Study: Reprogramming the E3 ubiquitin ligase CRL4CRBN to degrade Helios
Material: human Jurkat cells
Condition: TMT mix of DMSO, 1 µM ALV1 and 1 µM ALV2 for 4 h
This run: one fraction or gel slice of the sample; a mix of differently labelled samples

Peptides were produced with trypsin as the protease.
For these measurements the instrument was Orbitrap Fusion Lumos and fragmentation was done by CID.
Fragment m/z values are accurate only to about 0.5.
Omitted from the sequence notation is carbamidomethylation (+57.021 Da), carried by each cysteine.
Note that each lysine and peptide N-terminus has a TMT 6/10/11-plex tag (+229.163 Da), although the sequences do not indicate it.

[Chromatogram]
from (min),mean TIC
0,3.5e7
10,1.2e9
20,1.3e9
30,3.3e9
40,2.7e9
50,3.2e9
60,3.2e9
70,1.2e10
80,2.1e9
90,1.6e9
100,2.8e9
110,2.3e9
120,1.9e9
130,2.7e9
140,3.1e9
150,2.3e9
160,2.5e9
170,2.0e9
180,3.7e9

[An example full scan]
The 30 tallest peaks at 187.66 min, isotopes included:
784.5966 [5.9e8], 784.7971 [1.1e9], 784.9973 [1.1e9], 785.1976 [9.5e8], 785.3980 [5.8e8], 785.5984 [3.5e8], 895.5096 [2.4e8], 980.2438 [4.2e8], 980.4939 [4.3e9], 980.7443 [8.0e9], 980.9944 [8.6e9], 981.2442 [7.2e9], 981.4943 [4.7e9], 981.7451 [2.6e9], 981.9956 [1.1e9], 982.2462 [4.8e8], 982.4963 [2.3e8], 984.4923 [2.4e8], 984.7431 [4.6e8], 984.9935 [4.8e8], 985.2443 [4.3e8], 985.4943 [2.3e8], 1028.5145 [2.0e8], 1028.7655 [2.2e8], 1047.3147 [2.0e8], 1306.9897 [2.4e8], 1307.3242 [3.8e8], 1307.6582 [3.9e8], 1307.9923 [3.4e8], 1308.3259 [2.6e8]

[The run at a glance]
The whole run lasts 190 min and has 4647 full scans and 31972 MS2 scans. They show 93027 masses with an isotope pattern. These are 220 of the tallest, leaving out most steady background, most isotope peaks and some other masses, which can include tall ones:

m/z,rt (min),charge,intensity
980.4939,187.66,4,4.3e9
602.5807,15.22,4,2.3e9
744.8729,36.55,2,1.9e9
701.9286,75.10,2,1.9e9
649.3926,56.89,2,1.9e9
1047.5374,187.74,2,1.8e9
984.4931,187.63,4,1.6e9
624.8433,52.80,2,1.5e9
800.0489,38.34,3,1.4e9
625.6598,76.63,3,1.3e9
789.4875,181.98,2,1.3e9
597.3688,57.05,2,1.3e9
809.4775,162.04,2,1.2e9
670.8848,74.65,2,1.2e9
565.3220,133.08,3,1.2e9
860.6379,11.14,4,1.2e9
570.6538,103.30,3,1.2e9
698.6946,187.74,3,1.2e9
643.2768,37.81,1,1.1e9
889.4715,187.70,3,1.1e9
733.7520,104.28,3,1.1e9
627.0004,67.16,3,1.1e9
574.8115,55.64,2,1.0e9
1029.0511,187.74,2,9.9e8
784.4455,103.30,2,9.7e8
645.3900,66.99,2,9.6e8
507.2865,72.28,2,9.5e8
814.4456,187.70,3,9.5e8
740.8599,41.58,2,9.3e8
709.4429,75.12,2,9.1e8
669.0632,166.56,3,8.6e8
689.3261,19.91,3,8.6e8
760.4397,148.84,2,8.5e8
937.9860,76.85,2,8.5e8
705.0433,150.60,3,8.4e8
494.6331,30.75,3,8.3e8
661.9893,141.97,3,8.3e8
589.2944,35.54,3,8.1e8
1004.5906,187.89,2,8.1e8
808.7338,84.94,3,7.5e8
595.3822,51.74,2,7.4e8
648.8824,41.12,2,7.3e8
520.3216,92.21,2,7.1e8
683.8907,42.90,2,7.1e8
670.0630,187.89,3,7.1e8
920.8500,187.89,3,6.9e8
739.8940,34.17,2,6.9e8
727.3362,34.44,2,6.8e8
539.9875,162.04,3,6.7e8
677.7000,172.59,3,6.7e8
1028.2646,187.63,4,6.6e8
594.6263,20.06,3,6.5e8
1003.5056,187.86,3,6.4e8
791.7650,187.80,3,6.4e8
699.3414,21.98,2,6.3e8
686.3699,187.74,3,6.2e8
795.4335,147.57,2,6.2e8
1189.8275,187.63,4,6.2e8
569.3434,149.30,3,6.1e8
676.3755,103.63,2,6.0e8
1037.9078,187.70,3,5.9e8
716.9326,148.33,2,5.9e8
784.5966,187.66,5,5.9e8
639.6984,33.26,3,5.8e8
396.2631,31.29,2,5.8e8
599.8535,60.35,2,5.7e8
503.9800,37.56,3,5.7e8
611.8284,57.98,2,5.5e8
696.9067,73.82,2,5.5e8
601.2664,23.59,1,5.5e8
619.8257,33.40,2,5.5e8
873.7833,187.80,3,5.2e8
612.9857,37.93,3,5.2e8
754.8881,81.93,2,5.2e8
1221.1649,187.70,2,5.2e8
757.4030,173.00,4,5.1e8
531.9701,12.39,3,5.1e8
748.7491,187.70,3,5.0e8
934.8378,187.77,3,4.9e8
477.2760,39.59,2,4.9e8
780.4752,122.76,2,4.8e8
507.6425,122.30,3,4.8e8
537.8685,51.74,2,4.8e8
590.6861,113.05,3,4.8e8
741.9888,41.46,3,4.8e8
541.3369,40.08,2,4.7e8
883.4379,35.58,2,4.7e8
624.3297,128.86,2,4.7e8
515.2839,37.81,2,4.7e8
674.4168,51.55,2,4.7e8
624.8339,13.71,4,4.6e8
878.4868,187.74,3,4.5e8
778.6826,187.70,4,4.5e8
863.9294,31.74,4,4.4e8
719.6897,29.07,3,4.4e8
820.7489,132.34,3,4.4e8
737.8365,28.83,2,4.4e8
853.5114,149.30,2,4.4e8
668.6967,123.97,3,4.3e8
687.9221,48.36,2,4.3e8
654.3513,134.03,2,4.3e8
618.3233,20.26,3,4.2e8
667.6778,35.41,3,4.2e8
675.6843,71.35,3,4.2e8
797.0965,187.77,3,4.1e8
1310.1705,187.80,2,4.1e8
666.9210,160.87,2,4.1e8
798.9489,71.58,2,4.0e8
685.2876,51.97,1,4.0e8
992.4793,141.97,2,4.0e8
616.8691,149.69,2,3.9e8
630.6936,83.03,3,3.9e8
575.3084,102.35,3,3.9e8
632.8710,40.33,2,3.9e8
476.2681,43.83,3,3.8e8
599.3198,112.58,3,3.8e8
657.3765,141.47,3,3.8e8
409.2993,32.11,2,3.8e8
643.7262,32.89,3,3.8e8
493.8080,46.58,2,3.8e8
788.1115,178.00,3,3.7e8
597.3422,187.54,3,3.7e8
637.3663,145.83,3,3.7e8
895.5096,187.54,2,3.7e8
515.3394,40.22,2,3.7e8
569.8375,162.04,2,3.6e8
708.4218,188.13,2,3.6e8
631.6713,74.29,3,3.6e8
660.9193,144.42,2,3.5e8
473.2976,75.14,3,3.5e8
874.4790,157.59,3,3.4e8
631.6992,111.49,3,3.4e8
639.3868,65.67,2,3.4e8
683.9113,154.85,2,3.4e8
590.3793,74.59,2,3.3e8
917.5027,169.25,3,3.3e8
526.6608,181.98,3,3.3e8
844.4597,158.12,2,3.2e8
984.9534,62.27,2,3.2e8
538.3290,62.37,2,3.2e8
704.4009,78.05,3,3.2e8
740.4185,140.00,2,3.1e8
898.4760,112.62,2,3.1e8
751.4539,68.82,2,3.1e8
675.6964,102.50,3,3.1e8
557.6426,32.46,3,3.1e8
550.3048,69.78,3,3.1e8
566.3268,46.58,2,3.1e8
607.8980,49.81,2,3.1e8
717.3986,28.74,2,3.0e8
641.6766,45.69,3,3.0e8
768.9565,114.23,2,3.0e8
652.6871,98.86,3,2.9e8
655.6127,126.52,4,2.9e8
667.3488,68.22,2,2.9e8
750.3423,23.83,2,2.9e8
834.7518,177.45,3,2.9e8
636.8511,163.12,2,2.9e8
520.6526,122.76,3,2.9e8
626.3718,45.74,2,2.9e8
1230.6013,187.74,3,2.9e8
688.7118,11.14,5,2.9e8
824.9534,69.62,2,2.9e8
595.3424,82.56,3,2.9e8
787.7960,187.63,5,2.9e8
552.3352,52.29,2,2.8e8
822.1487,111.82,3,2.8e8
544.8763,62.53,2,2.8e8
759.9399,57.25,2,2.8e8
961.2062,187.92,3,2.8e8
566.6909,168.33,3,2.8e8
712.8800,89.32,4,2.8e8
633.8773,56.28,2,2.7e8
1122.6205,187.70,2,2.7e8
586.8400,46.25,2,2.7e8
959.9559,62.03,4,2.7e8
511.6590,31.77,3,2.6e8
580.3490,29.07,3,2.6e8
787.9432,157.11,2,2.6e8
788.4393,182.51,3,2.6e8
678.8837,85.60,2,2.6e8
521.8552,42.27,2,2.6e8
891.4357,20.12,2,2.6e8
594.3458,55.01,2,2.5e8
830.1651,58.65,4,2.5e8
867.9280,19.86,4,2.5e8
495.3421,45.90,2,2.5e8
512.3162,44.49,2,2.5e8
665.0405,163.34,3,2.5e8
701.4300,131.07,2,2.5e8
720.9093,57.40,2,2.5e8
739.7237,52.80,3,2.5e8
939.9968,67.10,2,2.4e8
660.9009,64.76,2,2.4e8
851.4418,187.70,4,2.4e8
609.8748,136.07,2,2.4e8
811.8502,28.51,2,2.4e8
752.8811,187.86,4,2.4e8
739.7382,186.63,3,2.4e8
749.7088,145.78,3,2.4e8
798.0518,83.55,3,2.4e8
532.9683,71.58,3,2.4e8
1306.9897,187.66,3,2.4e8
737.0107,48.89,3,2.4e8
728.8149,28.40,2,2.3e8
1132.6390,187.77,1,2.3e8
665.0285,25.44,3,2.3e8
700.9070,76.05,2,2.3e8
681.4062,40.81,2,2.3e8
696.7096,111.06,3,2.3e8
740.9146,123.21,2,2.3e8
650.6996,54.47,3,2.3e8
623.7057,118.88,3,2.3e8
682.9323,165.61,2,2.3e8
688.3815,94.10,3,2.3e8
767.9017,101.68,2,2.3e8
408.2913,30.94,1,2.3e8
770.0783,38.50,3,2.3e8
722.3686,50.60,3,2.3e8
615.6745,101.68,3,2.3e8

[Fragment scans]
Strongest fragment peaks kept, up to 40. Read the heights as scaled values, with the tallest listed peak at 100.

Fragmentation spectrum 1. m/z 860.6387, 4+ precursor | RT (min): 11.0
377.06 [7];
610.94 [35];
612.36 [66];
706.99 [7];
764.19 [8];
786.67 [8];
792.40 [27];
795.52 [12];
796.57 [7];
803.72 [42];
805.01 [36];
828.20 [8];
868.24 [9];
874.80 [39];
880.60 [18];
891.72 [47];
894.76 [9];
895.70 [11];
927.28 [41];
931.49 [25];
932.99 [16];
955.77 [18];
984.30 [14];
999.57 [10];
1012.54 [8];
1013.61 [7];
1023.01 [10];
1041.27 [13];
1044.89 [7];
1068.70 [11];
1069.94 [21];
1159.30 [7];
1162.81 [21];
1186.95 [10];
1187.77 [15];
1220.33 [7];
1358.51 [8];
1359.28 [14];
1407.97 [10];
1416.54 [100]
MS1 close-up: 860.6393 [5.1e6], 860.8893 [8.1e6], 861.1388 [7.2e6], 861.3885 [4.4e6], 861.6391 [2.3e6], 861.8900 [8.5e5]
Possible peptides:
* TDNAGDQHGGGGGGGGGAGAAGGGGGGENYDDPHK (confidence 0.60)
Protein: Heterogeneous nuclear ribonucleoprotein L (HNRNPL, P14866), if the peptide is right
Fragment assignments: {"803.72": "b6", "894.76": "y17^2", "931.49": "b7", "1068.70": "b8", "1186.95": "y27^2", "1358.51": "b31^2"}

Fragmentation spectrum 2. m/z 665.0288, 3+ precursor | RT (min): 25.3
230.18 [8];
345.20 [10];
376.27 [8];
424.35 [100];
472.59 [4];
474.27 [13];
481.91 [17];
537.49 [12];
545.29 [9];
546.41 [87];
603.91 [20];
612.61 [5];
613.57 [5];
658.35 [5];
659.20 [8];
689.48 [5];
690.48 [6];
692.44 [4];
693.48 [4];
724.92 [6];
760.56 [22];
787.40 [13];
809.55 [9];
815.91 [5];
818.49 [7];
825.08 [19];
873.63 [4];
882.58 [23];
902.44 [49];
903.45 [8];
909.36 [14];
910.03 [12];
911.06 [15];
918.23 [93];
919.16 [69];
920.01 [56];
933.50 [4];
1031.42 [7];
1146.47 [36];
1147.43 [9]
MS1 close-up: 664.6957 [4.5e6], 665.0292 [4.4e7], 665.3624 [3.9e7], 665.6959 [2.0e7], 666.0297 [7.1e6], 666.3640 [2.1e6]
Possible peptides:
* DEALEDEDNKK (confidence 0.99)
Protein: Eukaryotic translation initiation factor 2 subunit 2 (EIF2S2, P20042)
Fragment assignments: {"345.20": "b1", "376.27": "y1", "424.35": "y3^2", "474.27": "b2", "481.91": "y4^2", "537.49": "y5-H2O^2", "545.29": "b3", "546.41": "y5^2", "603.91": "y6^2", "658.35": "b4", "724.92": "y8^2", "760.56": "y9^2", "787.40": "b5", "809.55": "b10^2", "815.91": "y10-H2O^2", "825.08": "y10^2", "902.44": "b6", "903.45": "b6+i", "1031.42": "b7", "1146.47": "b8", "1147.43": "b8+i"}

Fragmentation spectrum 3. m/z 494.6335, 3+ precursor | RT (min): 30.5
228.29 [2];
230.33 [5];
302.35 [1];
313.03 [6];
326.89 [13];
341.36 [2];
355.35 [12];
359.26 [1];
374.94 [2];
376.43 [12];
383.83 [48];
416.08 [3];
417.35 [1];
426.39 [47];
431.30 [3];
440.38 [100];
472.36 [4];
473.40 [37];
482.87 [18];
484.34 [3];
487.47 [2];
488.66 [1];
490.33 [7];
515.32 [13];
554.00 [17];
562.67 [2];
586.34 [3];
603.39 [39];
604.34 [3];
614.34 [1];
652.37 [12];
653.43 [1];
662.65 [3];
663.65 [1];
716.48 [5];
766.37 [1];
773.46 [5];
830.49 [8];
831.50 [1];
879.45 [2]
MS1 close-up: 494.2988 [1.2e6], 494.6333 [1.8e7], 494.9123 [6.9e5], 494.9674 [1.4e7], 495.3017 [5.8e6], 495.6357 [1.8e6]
Possible peptides:
* EGVHGGLINK (confidence 0.99)
Protein: Profilin-1 (PFN1, P07737)
Fragment assignments: {"326.89": "b4^2", "355.35": "b5^2", "376.43": "y1", "383.83": "b6^2", "431.30": "b7-H2O^2", "440.38": "b7^2", "472.36": "y2-H2O", "484.34": "y7^2", "490.33": "y2", "515.32": "b3", "554.00": "b9^2", "586.34": "y3-NH3", "603.39": "y3", "604.34": "y3+i", "652.37": "b4", "653.43": "b4+i", "716.48": "y4", "766.37": "b6", "773.46": "y5", "830.49": "y6", "831.50": "y6+i", "879.45": "b7"}

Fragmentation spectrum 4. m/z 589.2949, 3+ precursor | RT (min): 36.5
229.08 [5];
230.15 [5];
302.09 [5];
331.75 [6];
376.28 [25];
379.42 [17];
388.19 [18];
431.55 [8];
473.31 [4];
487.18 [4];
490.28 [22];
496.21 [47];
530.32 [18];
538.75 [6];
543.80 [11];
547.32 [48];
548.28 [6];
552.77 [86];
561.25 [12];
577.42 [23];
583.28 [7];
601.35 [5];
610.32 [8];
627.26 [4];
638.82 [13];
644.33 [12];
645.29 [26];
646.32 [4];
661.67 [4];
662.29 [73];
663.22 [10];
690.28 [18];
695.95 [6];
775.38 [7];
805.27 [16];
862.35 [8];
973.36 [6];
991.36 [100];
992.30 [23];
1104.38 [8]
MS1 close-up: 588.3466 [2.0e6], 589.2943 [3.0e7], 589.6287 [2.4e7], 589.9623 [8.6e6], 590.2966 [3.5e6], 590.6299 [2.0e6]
Possible peptides:
* EAMEDGEIDGNK (confidence 0.99)
Protein: Nucleolin (NCL, P19338)
Fragment assignments: {"331.75": "y4^2", "376.28": "y1", "388.19": "y5^2", "431.55": "b6^2", "473.31": "y2-NH3", "487.18": "b7-H2O^2", "490.28": "y2", "496.21": "b7^2", "538.75": "y8^2", "543.80": "b8-H2O^2", "547.32": "y3", "548.28": "y3+i", "552.77": "b8^2", "561.25": "b3", "583.28": "precursor-H2O^3", "601.35": "b9-H2O^2", "610.32": "b9^2", "638.82": "b10^2", "644.33": "y4-H2O", "645.29": "y4-NH3", "646.32": "y4-NH3+i", "662.29": "y4", "663.22": "y4+i", "690.28": "b4", "775.38": "y5", "805.27": "b5", "862.35": "b6", "973.36": "b7-H2O", "991.36": "b7", "992.30": "b7+i", "1104.38": "b8"}

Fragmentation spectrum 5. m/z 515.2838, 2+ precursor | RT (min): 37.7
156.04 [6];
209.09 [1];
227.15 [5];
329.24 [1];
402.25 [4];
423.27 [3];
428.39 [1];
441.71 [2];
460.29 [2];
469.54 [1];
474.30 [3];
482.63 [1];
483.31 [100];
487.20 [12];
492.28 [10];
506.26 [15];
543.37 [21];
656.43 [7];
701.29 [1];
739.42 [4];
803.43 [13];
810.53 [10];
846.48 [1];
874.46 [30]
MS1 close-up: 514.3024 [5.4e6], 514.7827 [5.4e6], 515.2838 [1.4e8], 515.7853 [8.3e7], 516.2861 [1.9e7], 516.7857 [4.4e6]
Possible peptides:
* VVDLM[Oxidation]AH (confidence 0.99)
Protein: Glyceraldehyde-3-phosphate dehydrogenase (GAPDH, P04406)
Fragment assignments: {"156.04": "y1", "209.09": "y2-H2O", "227.15": "y2", "329.24": "b1", "428.39": "b2", "487.20": "y4", "506.26": "precursor-H2O^2", "543.37": "b3", "656.43": "b4", "803.43": "b5", "874.46": "b6"}

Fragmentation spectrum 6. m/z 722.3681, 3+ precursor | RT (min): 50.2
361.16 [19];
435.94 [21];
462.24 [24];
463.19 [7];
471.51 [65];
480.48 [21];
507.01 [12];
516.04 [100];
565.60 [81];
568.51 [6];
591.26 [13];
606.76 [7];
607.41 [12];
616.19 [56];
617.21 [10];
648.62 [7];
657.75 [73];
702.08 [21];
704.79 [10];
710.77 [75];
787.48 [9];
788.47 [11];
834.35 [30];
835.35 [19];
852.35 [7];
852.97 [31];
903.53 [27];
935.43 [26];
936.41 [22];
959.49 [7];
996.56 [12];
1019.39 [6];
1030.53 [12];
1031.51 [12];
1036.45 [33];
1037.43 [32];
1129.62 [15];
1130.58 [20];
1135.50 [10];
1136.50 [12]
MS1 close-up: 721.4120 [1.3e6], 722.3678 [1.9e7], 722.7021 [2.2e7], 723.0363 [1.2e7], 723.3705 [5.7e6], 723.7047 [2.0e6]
Possible peptides:
* GSSGVGLTAAVTTDQETGER (confidence 0.99)
Protein: DNA replication licensing factor MCM3 (MCM3, P25205)
Fragment assignments: {"361.16": "y3", "462.24": "y4", "463.19": "y4+i", "480.48": "b9^2", "507.01": "b10-H2O^2", "516.04": "b10^2", "565.60": "b11^2", "568.51": "y10^2", "591.26": "y5", "606.76": "b12-H2O^2", "616.19": "b12^2", "787.48": "b7", "834.35": "y7", "835.35": "y7+i", "852.35": "b16^2", "935.43": "y8", "959.49": "b9", "1019.39": "y9-NH3", "1030.53": "b10", "1036.45": "y9", "1129.62": "b11", "1135.50": "y10"}

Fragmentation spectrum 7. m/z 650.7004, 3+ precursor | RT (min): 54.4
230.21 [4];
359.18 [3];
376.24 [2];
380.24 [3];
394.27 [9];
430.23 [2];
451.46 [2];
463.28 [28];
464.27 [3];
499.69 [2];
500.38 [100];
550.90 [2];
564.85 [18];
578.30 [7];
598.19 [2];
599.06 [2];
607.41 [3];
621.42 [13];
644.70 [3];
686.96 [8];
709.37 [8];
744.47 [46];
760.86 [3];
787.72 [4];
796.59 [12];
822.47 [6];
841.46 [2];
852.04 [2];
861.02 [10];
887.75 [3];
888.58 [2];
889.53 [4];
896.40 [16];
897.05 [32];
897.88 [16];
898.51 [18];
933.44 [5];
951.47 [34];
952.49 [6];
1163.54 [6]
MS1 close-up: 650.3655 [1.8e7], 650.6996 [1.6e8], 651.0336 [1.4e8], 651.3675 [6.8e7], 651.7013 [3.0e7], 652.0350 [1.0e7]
Possible peptides:
* EAKPDELMDSK (confidence 0.80)
* EAKPEDLMDSK (confidence 0.15)
Protein: Vesicle-associated membrane protein-associated protein A (VAPA, Q9P0L0), if the peptide is right
Fragment assignments, taking the likeliest candidate: {"376.24": "y1", "394.27": "b3^2", "430.23": "b2", "463.28": "y2", "464.27": "y2+i", "500.38": "b5^2", "564.85": "b6^2", "578.30": "y3", "621.42": "b7^2", "644.70": "precursor-H2O^3", "686.96": "b8^2", "709.37": "y4", "744.47": "b9^2", "760.86": "y9^2", "796.59": "y10^2", "822.47": "y5", "933.44": "y6-H2O", "951.47": "y6", "952.49": "y6+i", "1163.54": "y8"}

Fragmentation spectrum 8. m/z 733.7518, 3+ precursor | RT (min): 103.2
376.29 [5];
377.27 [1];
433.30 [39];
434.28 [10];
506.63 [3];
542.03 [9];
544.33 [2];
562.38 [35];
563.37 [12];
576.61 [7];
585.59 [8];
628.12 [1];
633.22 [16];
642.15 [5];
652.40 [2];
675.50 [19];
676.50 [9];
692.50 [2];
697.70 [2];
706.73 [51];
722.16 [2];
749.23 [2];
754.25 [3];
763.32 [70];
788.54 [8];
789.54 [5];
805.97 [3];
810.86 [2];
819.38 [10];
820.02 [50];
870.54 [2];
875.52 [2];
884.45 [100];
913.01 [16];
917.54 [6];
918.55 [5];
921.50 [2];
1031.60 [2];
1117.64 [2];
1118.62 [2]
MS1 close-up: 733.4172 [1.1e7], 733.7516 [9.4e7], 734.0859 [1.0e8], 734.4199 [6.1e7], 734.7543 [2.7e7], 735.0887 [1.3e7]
Possible peptides:
* VSHVSTGGGASLELLEGK (confidence 0.99)
Protein: Phosphoglycerate kinase 1 (PGK1, P00558) (or a close relative)
Fragment assignments: {"376.29": "y1", "377.27": "y1+i", "433.30": "y2", "434.28": "y2+i", "542.03": "b10^2", "544.33": "y3-H2O", "562.38": "y3", "563.37": "y3+i", "585.59": "b11^2", "633.22": "b12-H2O^2 or b12-NH3^2", "642.15": "b12^2", "652.40": "b4", "675.50": "y4", "676.50": "y4+i", "706.73": "b13^2", "722.16": "y13-H2O^2", "763.32": "b14^2", "788.54": "y5", "789.54": "y5+i", "819.38": "b15^2", "884.45": "b16^2", "917.54": "y6", "1117.64": "y8"}

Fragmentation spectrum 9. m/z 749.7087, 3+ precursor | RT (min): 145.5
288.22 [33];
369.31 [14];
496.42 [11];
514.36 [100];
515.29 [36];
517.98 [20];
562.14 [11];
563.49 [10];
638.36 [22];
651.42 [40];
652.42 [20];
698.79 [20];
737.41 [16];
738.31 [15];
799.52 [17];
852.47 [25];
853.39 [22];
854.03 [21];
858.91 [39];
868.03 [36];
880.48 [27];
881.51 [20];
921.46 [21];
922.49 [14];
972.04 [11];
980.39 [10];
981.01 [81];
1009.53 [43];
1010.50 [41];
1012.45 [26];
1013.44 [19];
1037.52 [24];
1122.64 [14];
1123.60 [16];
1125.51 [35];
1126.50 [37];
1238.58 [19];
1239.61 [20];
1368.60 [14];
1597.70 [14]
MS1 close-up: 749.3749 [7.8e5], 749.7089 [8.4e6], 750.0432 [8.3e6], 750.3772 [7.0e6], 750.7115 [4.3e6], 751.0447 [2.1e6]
Possible peptides:
* TCFVDCLIEQTHPEIR (confidence 0.99)
Protein: 116 kDa U5 small nuclear ribonucleoprotein component (EFTUD2, Q15029)
Fragment assignments: {"288.22": "y2", "496.42": "y8-H2O^2 or y4-H2O", "514.36": "y4", "515.29": "y4+i", "562.14": "y9^2", "563.49": "b7^2", "638.36": "b3", "651.42": "y5", "652.42": "y5+i", "698.79": "y11^2", "737.41": "b4", "852.47": "b5", "858.91": "b12-H2O^2 or b12-NH3^2", "880.48": "y7", "980.39": "b14^2", "1009.53": "y8", "1012.45": "b6", "1013.44": "b6+i", "1122.64": "y9", "1125.51": "b7", "1238.58": "b8"}

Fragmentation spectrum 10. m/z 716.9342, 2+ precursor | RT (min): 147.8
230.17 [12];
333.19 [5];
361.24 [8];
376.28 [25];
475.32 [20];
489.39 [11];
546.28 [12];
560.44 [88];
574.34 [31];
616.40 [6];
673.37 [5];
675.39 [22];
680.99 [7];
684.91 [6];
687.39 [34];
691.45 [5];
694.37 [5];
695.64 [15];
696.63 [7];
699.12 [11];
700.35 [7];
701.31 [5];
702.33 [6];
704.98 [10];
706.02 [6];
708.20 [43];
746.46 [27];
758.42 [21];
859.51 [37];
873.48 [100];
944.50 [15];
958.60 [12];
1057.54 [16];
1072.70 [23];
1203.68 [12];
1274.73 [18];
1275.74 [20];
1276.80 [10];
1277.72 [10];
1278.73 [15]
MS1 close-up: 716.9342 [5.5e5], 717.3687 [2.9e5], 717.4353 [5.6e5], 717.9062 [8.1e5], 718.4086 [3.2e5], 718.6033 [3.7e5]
Possible peptides:
* MNVLADALK (confidence 0.99)
Protein: Small ribosomal subunit protein uS8 (RPS15A, P62244)
Fragment assignments: {"333.19": "a1", "361.24": "b1", "376.28": "y1", "475.32": "b2", "489.39": "y2", "546.28": "a3", "560.44": "y3", "574.34": "b3", "675.39": "y4", "687.39": "b4", "708.20": "precursor-H2O^2", "746.46": "y5", "758.42": "b5", "859.51": "y6", "873.48": "b6", "944.50": "b7", "958.60": "y7", "1057.54": "b8", "1072.70": "y8"}

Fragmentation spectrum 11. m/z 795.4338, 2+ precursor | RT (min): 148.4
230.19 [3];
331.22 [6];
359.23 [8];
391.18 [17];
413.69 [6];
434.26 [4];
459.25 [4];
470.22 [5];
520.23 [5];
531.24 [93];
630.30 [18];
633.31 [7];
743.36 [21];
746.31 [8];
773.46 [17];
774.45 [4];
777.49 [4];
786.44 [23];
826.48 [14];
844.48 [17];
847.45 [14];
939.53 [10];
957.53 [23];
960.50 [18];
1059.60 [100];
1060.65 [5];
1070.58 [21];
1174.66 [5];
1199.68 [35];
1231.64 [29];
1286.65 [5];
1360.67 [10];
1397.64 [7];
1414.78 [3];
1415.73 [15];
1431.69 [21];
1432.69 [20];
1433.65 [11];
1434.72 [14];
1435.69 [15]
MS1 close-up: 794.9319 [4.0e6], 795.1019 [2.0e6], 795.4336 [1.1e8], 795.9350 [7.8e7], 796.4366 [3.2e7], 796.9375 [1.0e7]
Possible peptides:
* EGDVLTLLESER (confidence 0.99)
Protein: Small ribosomal subunit protein eS28 (RPS28, P62857)
Fragment assignments: {"331.22": "a1", "359.23": "b1", "391.18": "y3", "520.23": "y4", "531.24": "b3", "630.30": "b4", "633.31": "y5", "743.36": "b5", "746.31": "y6", "786.44": "precursor-H2O^2", "826.48": "b6-H2O", "844.48": "b6", "847.45": "y7", "939.53": "b7-H2O", "957.53": "b7", "960.50": "y8", "1059.60": "y9", "1060.65": "y9+i", "1070.58": "b8", "1174.66": "y10", "1199.68": "b9", "1231.64": "y11", "1286.65": "b10", "1397.64": "b11-H2O", "1415.73": "b11"}

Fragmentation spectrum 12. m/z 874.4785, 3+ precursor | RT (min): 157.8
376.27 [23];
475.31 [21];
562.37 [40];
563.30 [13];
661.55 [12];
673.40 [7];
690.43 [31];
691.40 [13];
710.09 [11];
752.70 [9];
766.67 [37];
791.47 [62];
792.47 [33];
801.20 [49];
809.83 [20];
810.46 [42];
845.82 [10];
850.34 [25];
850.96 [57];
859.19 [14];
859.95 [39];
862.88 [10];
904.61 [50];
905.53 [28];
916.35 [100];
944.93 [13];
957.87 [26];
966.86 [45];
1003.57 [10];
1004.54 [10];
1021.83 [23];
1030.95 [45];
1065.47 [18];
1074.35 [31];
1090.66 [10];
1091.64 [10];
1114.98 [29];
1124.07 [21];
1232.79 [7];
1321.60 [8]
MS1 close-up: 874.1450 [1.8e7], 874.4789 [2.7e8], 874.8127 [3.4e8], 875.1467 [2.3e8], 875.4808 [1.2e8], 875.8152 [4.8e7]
Possible peptides:
* REEEEFNTGPLSVLTQSVK (confidence 0.99)
Protein: Small nuclear ribonucleoprotein Sm D2 (SNRPD2, P62316)
Fragment assignments: {"376.27": "y1", "475.31": "y2", "562.37": "y3", "563.30": "y3+i", "661.55": "b9^2", "673.40": "y4-NH3", "690.43": "y4", "691.40": "y4+i", "710.09": "b10^2", "766.67": "b11^2", "791.47": "y5", "792.47": "y5+i", "809.83": "b12^2", "850.34": "b13-H2O^2", "904.61": "y6", "905.53": "y6+i", "916.35": "b14^2", "966.86": "b15^2", "1003.57": "y7", "1030.95": "b16^2", "1074.35": "b17^2", "1090.66": "y8", "1124.07": "b18^2", "1321.60": "b9"}

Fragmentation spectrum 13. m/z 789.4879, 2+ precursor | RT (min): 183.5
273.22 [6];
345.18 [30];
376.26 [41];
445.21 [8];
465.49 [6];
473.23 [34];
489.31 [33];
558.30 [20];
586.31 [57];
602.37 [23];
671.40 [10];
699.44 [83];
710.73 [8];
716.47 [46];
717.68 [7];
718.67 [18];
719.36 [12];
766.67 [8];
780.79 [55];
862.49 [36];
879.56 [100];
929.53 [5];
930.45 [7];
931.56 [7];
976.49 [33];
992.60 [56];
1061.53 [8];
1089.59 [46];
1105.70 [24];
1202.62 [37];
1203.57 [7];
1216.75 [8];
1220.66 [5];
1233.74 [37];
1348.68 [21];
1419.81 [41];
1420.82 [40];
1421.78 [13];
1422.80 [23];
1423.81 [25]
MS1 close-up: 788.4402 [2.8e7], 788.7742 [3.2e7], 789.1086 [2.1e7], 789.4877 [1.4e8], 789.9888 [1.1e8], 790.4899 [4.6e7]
Possible peptides:
* DQLIYNLLK (confidence 0.99)
Protein: L-lactate dehydrogenase A chain (LDHA, P00338)
Fragment assignments: {"345.18": "b1", "376.26": "y1", "445.21": "a2", "473.23": "b2", "489.31": "y2", "558.30": "a3", "586.31": "b3", "602.37": "y3", "671.40": "a4", "699.44": "b4", "716.47": "y4", "780.79": "precursor-H2O^2", "862.49": "b5", "879.56": "y5", "976.49": "b6", "992.60": "y6", "1061.53": "a7", "1089.59": "b7", "1105.70": "y7", "1202.62": "b8", "1203.57": "b8+i", "1216.75": "y8-NH3", "1233.74": "y8"}

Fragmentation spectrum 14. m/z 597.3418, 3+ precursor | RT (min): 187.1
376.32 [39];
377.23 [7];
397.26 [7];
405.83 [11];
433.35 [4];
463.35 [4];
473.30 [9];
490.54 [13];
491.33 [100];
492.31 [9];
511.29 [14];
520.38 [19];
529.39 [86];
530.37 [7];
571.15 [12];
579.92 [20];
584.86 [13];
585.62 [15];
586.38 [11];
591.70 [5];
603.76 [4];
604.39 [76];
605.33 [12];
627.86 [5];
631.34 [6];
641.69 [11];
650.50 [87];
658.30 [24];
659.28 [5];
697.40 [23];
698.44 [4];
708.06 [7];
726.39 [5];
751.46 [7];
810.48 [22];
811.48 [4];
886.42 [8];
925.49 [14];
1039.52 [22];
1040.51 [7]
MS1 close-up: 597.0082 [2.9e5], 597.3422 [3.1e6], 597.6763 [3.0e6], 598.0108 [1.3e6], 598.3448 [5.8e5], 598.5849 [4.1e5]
Possible peptides:
* EGIPALDNFLDK (confidence 0.99)
Protein: Elongation factor 2 (EEF2, P13639)
Fragment assignments: {"376.32": "y1", "377.23": "y1+i", "405.83": "b6^2", "433.35": "y5^2", "463.35": "b7^2", "473.30": "y2-H2O", "491.33": "y2", "492.31": "y2+i", "511.29": "b3-H2O or b8-H2O^2", "520.38": "b8^2", "529.39": "b3", "530.37": "b3+i", "584.86": "b9-H2O^2", "604.39": "y3", "605.33": "y3+i", "631.34": "y9^2", "650.50": "b10^2", "697.40": "b5", "698.44": "b5+i", "751.46": "y4", "810.48": "b6", "811.48": "b6+i", "925.49": "b7", "1039.52": "b8", "1040.51": "b8+i"}

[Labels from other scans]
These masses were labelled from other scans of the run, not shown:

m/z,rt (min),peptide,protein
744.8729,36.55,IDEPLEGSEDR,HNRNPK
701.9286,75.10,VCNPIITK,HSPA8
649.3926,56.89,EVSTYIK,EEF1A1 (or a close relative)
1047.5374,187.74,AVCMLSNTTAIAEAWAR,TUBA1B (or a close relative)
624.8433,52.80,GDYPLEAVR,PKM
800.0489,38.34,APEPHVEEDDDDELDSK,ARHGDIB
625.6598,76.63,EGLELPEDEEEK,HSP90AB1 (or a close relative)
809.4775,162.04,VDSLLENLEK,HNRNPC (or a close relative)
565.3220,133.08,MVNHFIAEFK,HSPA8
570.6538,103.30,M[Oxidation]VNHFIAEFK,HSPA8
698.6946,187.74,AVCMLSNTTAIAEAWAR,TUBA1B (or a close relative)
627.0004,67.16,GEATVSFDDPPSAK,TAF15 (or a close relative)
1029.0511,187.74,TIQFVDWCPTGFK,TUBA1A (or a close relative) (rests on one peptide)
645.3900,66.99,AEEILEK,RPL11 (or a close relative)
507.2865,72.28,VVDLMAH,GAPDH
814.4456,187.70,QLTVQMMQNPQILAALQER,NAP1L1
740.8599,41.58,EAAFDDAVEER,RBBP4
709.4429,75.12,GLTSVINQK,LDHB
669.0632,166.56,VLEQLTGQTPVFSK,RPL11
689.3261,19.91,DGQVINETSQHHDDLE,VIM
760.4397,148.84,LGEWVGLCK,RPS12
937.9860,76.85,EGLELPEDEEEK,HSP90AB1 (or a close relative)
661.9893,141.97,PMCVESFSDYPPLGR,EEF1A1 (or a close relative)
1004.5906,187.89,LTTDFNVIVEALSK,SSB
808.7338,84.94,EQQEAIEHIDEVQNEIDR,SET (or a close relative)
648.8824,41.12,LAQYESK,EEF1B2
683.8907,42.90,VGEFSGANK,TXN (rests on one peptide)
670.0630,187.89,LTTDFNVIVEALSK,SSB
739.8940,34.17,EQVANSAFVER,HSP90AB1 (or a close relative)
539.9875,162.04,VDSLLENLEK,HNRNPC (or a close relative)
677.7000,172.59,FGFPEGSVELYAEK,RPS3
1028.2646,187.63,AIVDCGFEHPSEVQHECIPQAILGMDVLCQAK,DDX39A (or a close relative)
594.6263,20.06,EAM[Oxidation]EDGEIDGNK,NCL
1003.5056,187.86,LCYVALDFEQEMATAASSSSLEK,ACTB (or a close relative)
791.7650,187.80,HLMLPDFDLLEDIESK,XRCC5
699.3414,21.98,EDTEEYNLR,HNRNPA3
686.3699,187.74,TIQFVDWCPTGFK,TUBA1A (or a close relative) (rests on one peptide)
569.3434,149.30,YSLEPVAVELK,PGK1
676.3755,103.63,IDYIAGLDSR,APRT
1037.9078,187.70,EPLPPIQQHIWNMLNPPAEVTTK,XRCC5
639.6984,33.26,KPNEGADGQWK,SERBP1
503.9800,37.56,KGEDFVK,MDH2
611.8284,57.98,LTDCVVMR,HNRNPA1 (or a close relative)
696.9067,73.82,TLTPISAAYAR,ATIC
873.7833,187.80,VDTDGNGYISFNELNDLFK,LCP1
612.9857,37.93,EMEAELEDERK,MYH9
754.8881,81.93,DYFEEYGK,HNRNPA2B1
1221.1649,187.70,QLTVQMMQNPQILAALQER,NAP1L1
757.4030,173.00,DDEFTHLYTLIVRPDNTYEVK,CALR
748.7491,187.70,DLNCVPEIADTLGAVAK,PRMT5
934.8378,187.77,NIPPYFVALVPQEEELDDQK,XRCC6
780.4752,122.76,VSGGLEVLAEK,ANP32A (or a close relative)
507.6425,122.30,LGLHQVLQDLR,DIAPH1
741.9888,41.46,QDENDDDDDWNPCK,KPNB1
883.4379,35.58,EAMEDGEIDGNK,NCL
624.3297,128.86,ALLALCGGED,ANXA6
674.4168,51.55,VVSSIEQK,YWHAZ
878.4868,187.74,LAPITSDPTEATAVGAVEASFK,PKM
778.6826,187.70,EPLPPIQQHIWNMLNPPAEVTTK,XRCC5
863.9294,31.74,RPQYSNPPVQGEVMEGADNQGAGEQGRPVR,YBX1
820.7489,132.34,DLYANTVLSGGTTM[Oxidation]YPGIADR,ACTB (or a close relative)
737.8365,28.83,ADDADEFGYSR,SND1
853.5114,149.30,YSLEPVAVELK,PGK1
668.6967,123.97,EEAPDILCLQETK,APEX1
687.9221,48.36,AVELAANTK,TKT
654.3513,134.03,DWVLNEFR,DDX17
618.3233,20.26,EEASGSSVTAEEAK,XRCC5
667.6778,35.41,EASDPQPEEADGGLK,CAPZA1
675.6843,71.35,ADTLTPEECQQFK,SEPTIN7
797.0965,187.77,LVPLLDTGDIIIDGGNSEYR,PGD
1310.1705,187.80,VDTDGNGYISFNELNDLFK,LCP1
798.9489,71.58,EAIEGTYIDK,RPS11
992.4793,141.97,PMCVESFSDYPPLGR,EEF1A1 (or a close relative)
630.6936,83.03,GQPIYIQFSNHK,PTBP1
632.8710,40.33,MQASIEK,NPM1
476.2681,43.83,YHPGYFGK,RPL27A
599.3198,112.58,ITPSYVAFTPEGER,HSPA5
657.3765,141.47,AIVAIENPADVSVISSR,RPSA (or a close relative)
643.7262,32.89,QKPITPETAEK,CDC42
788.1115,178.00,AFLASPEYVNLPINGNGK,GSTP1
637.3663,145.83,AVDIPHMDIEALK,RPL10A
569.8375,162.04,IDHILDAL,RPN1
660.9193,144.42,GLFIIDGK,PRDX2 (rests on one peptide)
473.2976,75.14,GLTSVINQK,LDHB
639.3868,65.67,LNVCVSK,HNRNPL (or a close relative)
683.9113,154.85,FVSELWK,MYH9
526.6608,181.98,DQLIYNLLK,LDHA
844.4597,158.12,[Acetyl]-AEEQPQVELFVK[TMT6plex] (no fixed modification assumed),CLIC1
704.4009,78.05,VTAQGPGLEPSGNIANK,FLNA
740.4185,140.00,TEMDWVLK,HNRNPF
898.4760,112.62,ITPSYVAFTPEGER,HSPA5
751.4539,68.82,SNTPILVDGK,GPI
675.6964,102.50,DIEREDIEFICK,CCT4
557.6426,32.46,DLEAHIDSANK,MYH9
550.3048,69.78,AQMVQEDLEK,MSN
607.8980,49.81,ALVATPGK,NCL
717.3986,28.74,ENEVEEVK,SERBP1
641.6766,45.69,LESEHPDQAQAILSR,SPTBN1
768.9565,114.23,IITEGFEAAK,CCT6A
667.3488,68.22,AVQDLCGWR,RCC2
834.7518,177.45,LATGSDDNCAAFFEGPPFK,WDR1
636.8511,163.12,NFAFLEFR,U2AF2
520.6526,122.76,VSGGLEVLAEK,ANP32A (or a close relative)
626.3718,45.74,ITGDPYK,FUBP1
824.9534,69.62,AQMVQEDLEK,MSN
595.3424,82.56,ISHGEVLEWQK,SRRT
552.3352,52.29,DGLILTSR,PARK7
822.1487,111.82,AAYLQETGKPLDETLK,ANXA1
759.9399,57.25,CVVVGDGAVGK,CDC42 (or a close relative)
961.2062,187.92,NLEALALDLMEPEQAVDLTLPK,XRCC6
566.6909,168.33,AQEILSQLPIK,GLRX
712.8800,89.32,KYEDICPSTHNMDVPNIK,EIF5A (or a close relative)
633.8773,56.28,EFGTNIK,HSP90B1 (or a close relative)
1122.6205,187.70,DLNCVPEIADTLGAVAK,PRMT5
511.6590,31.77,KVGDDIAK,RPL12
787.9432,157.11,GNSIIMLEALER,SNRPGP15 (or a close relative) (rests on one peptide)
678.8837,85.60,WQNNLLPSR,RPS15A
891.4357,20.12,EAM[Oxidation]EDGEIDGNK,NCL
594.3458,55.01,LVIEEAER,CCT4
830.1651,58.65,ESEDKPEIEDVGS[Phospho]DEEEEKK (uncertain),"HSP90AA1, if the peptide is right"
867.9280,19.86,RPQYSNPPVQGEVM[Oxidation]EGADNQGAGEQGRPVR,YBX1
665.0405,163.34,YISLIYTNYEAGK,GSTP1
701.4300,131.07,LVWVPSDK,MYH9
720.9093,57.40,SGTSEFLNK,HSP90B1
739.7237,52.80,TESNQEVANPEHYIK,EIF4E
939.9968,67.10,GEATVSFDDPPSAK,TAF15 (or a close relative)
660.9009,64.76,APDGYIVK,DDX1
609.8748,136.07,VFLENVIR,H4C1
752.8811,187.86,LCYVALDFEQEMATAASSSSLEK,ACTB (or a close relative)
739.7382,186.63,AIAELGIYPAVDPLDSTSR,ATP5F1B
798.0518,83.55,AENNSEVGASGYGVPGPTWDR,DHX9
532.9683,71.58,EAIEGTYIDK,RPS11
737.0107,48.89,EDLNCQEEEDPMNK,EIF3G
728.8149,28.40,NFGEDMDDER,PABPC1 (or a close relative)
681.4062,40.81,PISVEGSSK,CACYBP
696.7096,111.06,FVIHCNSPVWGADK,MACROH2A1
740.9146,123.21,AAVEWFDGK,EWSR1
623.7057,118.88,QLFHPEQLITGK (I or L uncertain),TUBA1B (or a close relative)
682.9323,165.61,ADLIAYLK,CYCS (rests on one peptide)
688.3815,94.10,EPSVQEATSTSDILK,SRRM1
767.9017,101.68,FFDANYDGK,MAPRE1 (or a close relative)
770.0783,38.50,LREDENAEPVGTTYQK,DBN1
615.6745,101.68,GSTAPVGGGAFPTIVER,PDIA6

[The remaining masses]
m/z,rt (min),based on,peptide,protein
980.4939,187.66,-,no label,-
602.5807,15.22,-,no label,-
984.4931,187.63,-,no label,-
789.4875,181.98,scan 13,DQLIYNLLK,LDHA
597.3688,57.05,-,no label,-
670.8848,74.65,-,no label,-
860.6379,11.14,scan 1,TDNAGDQHGGGGGGGGGAGAAGGGGGGENYDDPHK (uncertain),"HNRNPL, if the peptide is right"
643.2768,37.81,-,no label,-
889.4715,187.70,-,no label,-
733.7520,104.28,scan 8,VSHVSTGGGASLELLEGK,PGK1 (or a close relative)
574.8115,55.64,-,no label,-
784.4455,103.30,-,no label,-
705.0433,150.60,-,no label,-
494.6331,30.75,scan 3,EGVHGGLINK,PFN1
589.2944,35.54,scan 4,EAMEDGEIDGNK,NCL
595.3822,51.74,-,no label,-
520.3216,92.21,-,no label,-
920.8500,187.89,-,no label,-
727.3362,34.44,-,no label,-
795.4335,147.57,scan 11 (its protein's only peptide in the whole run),EGDVLTLLESER,RPS28 (rests on one peptide)
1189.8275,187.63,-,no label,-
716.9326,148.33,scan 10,MNVLADALK,RPS15A
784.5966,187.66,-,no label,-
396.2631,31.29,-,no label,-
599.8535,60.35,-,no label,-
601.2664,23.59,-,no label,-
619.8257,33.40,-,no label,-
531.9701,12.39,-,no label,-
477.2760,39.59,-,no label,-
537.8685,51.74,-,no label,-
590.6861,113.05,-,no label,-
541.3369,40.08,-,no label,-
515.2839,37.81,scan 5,VVDLM[Oxidation]AH,GAPDH
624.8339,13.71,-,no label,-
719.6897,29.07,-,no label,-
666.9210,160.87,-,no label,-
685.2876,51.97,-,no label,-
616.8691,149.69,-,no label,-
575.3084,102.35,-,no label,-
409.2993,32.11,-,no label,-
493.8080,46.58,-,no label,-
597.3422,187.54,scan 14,EGIPALDNFLDK,EEF2
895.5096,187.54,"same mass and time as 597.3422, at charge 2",EGIPALDNFLDK,EEF2
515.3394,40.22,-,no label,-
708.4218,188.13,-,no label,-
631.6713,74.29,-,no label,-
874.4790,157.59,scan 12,REEEEFNTGPLSVLTQSVK,SNRPD2
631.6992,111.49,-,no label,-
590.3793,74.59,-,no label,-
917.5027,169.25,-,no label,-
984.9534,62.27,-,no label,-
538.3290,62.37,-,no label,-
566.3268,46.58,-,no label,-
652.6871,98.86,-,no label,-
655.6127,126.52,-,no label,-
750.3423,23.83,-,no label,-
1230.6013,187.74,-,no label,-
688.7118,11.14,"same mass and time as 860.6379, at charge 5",TDNAGDQHGGGGGGGGGAGAAGGGGGGENYDDPHK (uncertain),"HNRNPL, if the peptide is right"
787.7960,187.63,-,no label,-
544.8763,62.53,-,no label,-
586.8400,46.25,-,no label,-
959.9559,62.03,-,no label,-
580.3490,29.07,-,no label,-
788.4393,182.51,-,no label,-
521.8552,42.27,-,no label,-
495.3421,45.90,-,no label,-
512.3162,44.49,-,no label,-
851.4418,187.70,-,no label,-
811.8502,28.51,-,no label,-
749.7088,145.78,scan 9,TCFVDCLIEQTHPEIR,EFTUD2
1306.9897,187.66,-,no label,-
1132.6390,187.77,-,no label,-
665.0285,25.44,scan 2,DEALEDEDNKK,EIF2S2
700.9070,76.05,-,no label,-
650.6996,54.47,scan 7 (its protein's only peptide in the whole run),EAKPDELMDSK (uncertain),"VAPA, if the peptide is right (rests on one peptide)"
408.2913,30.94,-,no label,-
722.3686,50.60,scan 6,GSSGVGLTAAVTTDQETGER,MCM3

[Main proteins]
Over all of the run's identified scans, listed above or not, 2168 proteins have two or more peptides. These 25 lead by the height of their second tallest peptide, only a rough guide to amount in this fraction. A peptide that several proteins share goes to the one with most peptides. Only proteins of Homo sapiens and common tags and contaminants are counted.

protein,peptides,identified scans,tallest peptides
"Heat shock cognate 71 kDa protein (HSPA8, P11142)",23,90,1.9e9 1.2e9 1.0e8
"Large ribosomal subunit protein uL5 (RPL11, P62913)",3,9,9.6e8 8.6e8 9.6e6
"Heat shock protein HSP 90-beta (HSP90AB1, P08238)",29,65,1.3e9 6.9e8 1.4e8
"Phosphoglycerate kinase 1 (PGK1, P00558)",13,40,1.1e9 6.1e8 4.8e7
"X-ray repair cross-complementing protein 5 (XRCC5, P13010)",9,30,6.4e8 5.9e8 4.2e8
"Pyruvate kinase PKM (PKM, P14618)",17,31,1.5e9 4.5e8 2.0e8
"Elongation factor 1-alpha 1 (EEF1A1, P68104) (or a close relative)",11,45,1.9e9 4.0e8 1.2e7
"Histone H2AX (H2AX, P16104) (or a close relative)",4,14,1.1e10 3.6e8 5.9e6
"Myosin-9 (MYH9, P35579)",22,53,5.2e8 3.4e8 3.1e8
"Elongation factor 2 (EEF2, P13639)",16,47,3.7e8 3.4e8 8.0e7
"Heterogeneous nuclear ribonucleoprotein L (HNRNPL, P14866)",6,14,1.2e9 3.4e8 1.8e8
"Nucleolin (NCL, P19338)",10,36,8.1e8 3.1e8 2.0e8
"SERPINE1 mRNA-binding protein 1 (SERBP1, Q8NC51)",10,20,5.8e8 3.0e8 1.7e7
"Splicing factor U2AF 65 kDa subunit (U2AF2, P26368)",3,8,4.0e8 2.9e8 1.9e4
"X-ray repair cross-complementing protein 6 (XRCC6, P12956)",11,15,4.9e8 2.8e8 2.2e8
"Cell division control protein 42 homolog (CDC42, P60953)",5,10,3.8e8 2.8e8 1.7e8
"Actin, cytoplasmic 1 (ACTB, P60709)",21,47,4.4e8 2.7e8 2.4e8
"Small ribosomal subunit protein uS8 (RPS15A, P62244)",3,4,5.9e8 2.6e8 4.0e6
"Glutathione S-transferase P (GSTP1, P09211)",6,21,3.7e8 2.5e8 1.8e8
"Endoplasmin (HSP90B1, P14625)",9,15,2.7e8 2.5e8 1.7e8
"T-complex protein 1 subunit delta (CCT4, P50991)",8,9,3.1e8 2.5e8 1.4e8
"Tubulin alpha-1B chain (TUBA1B, P68363) (or a close relative)",18,85,1.8e9 2.3e8 1.0e8
"Microtubule-associated protein RP/EB family member 1 (MAPRE1, Q15691)",4,7,2.6e8 2.3e8 2.7e6
"Heat shock protein HSP 90-alpha (HSP90AA1, P07900)",11,44,2.5e8 2.1e8 9.4e6
"Staphylococcal nuclease domain-containing protein 1 (SND1, Q7KZF4)",9,12,4.4e8 2.1e8 8.2e7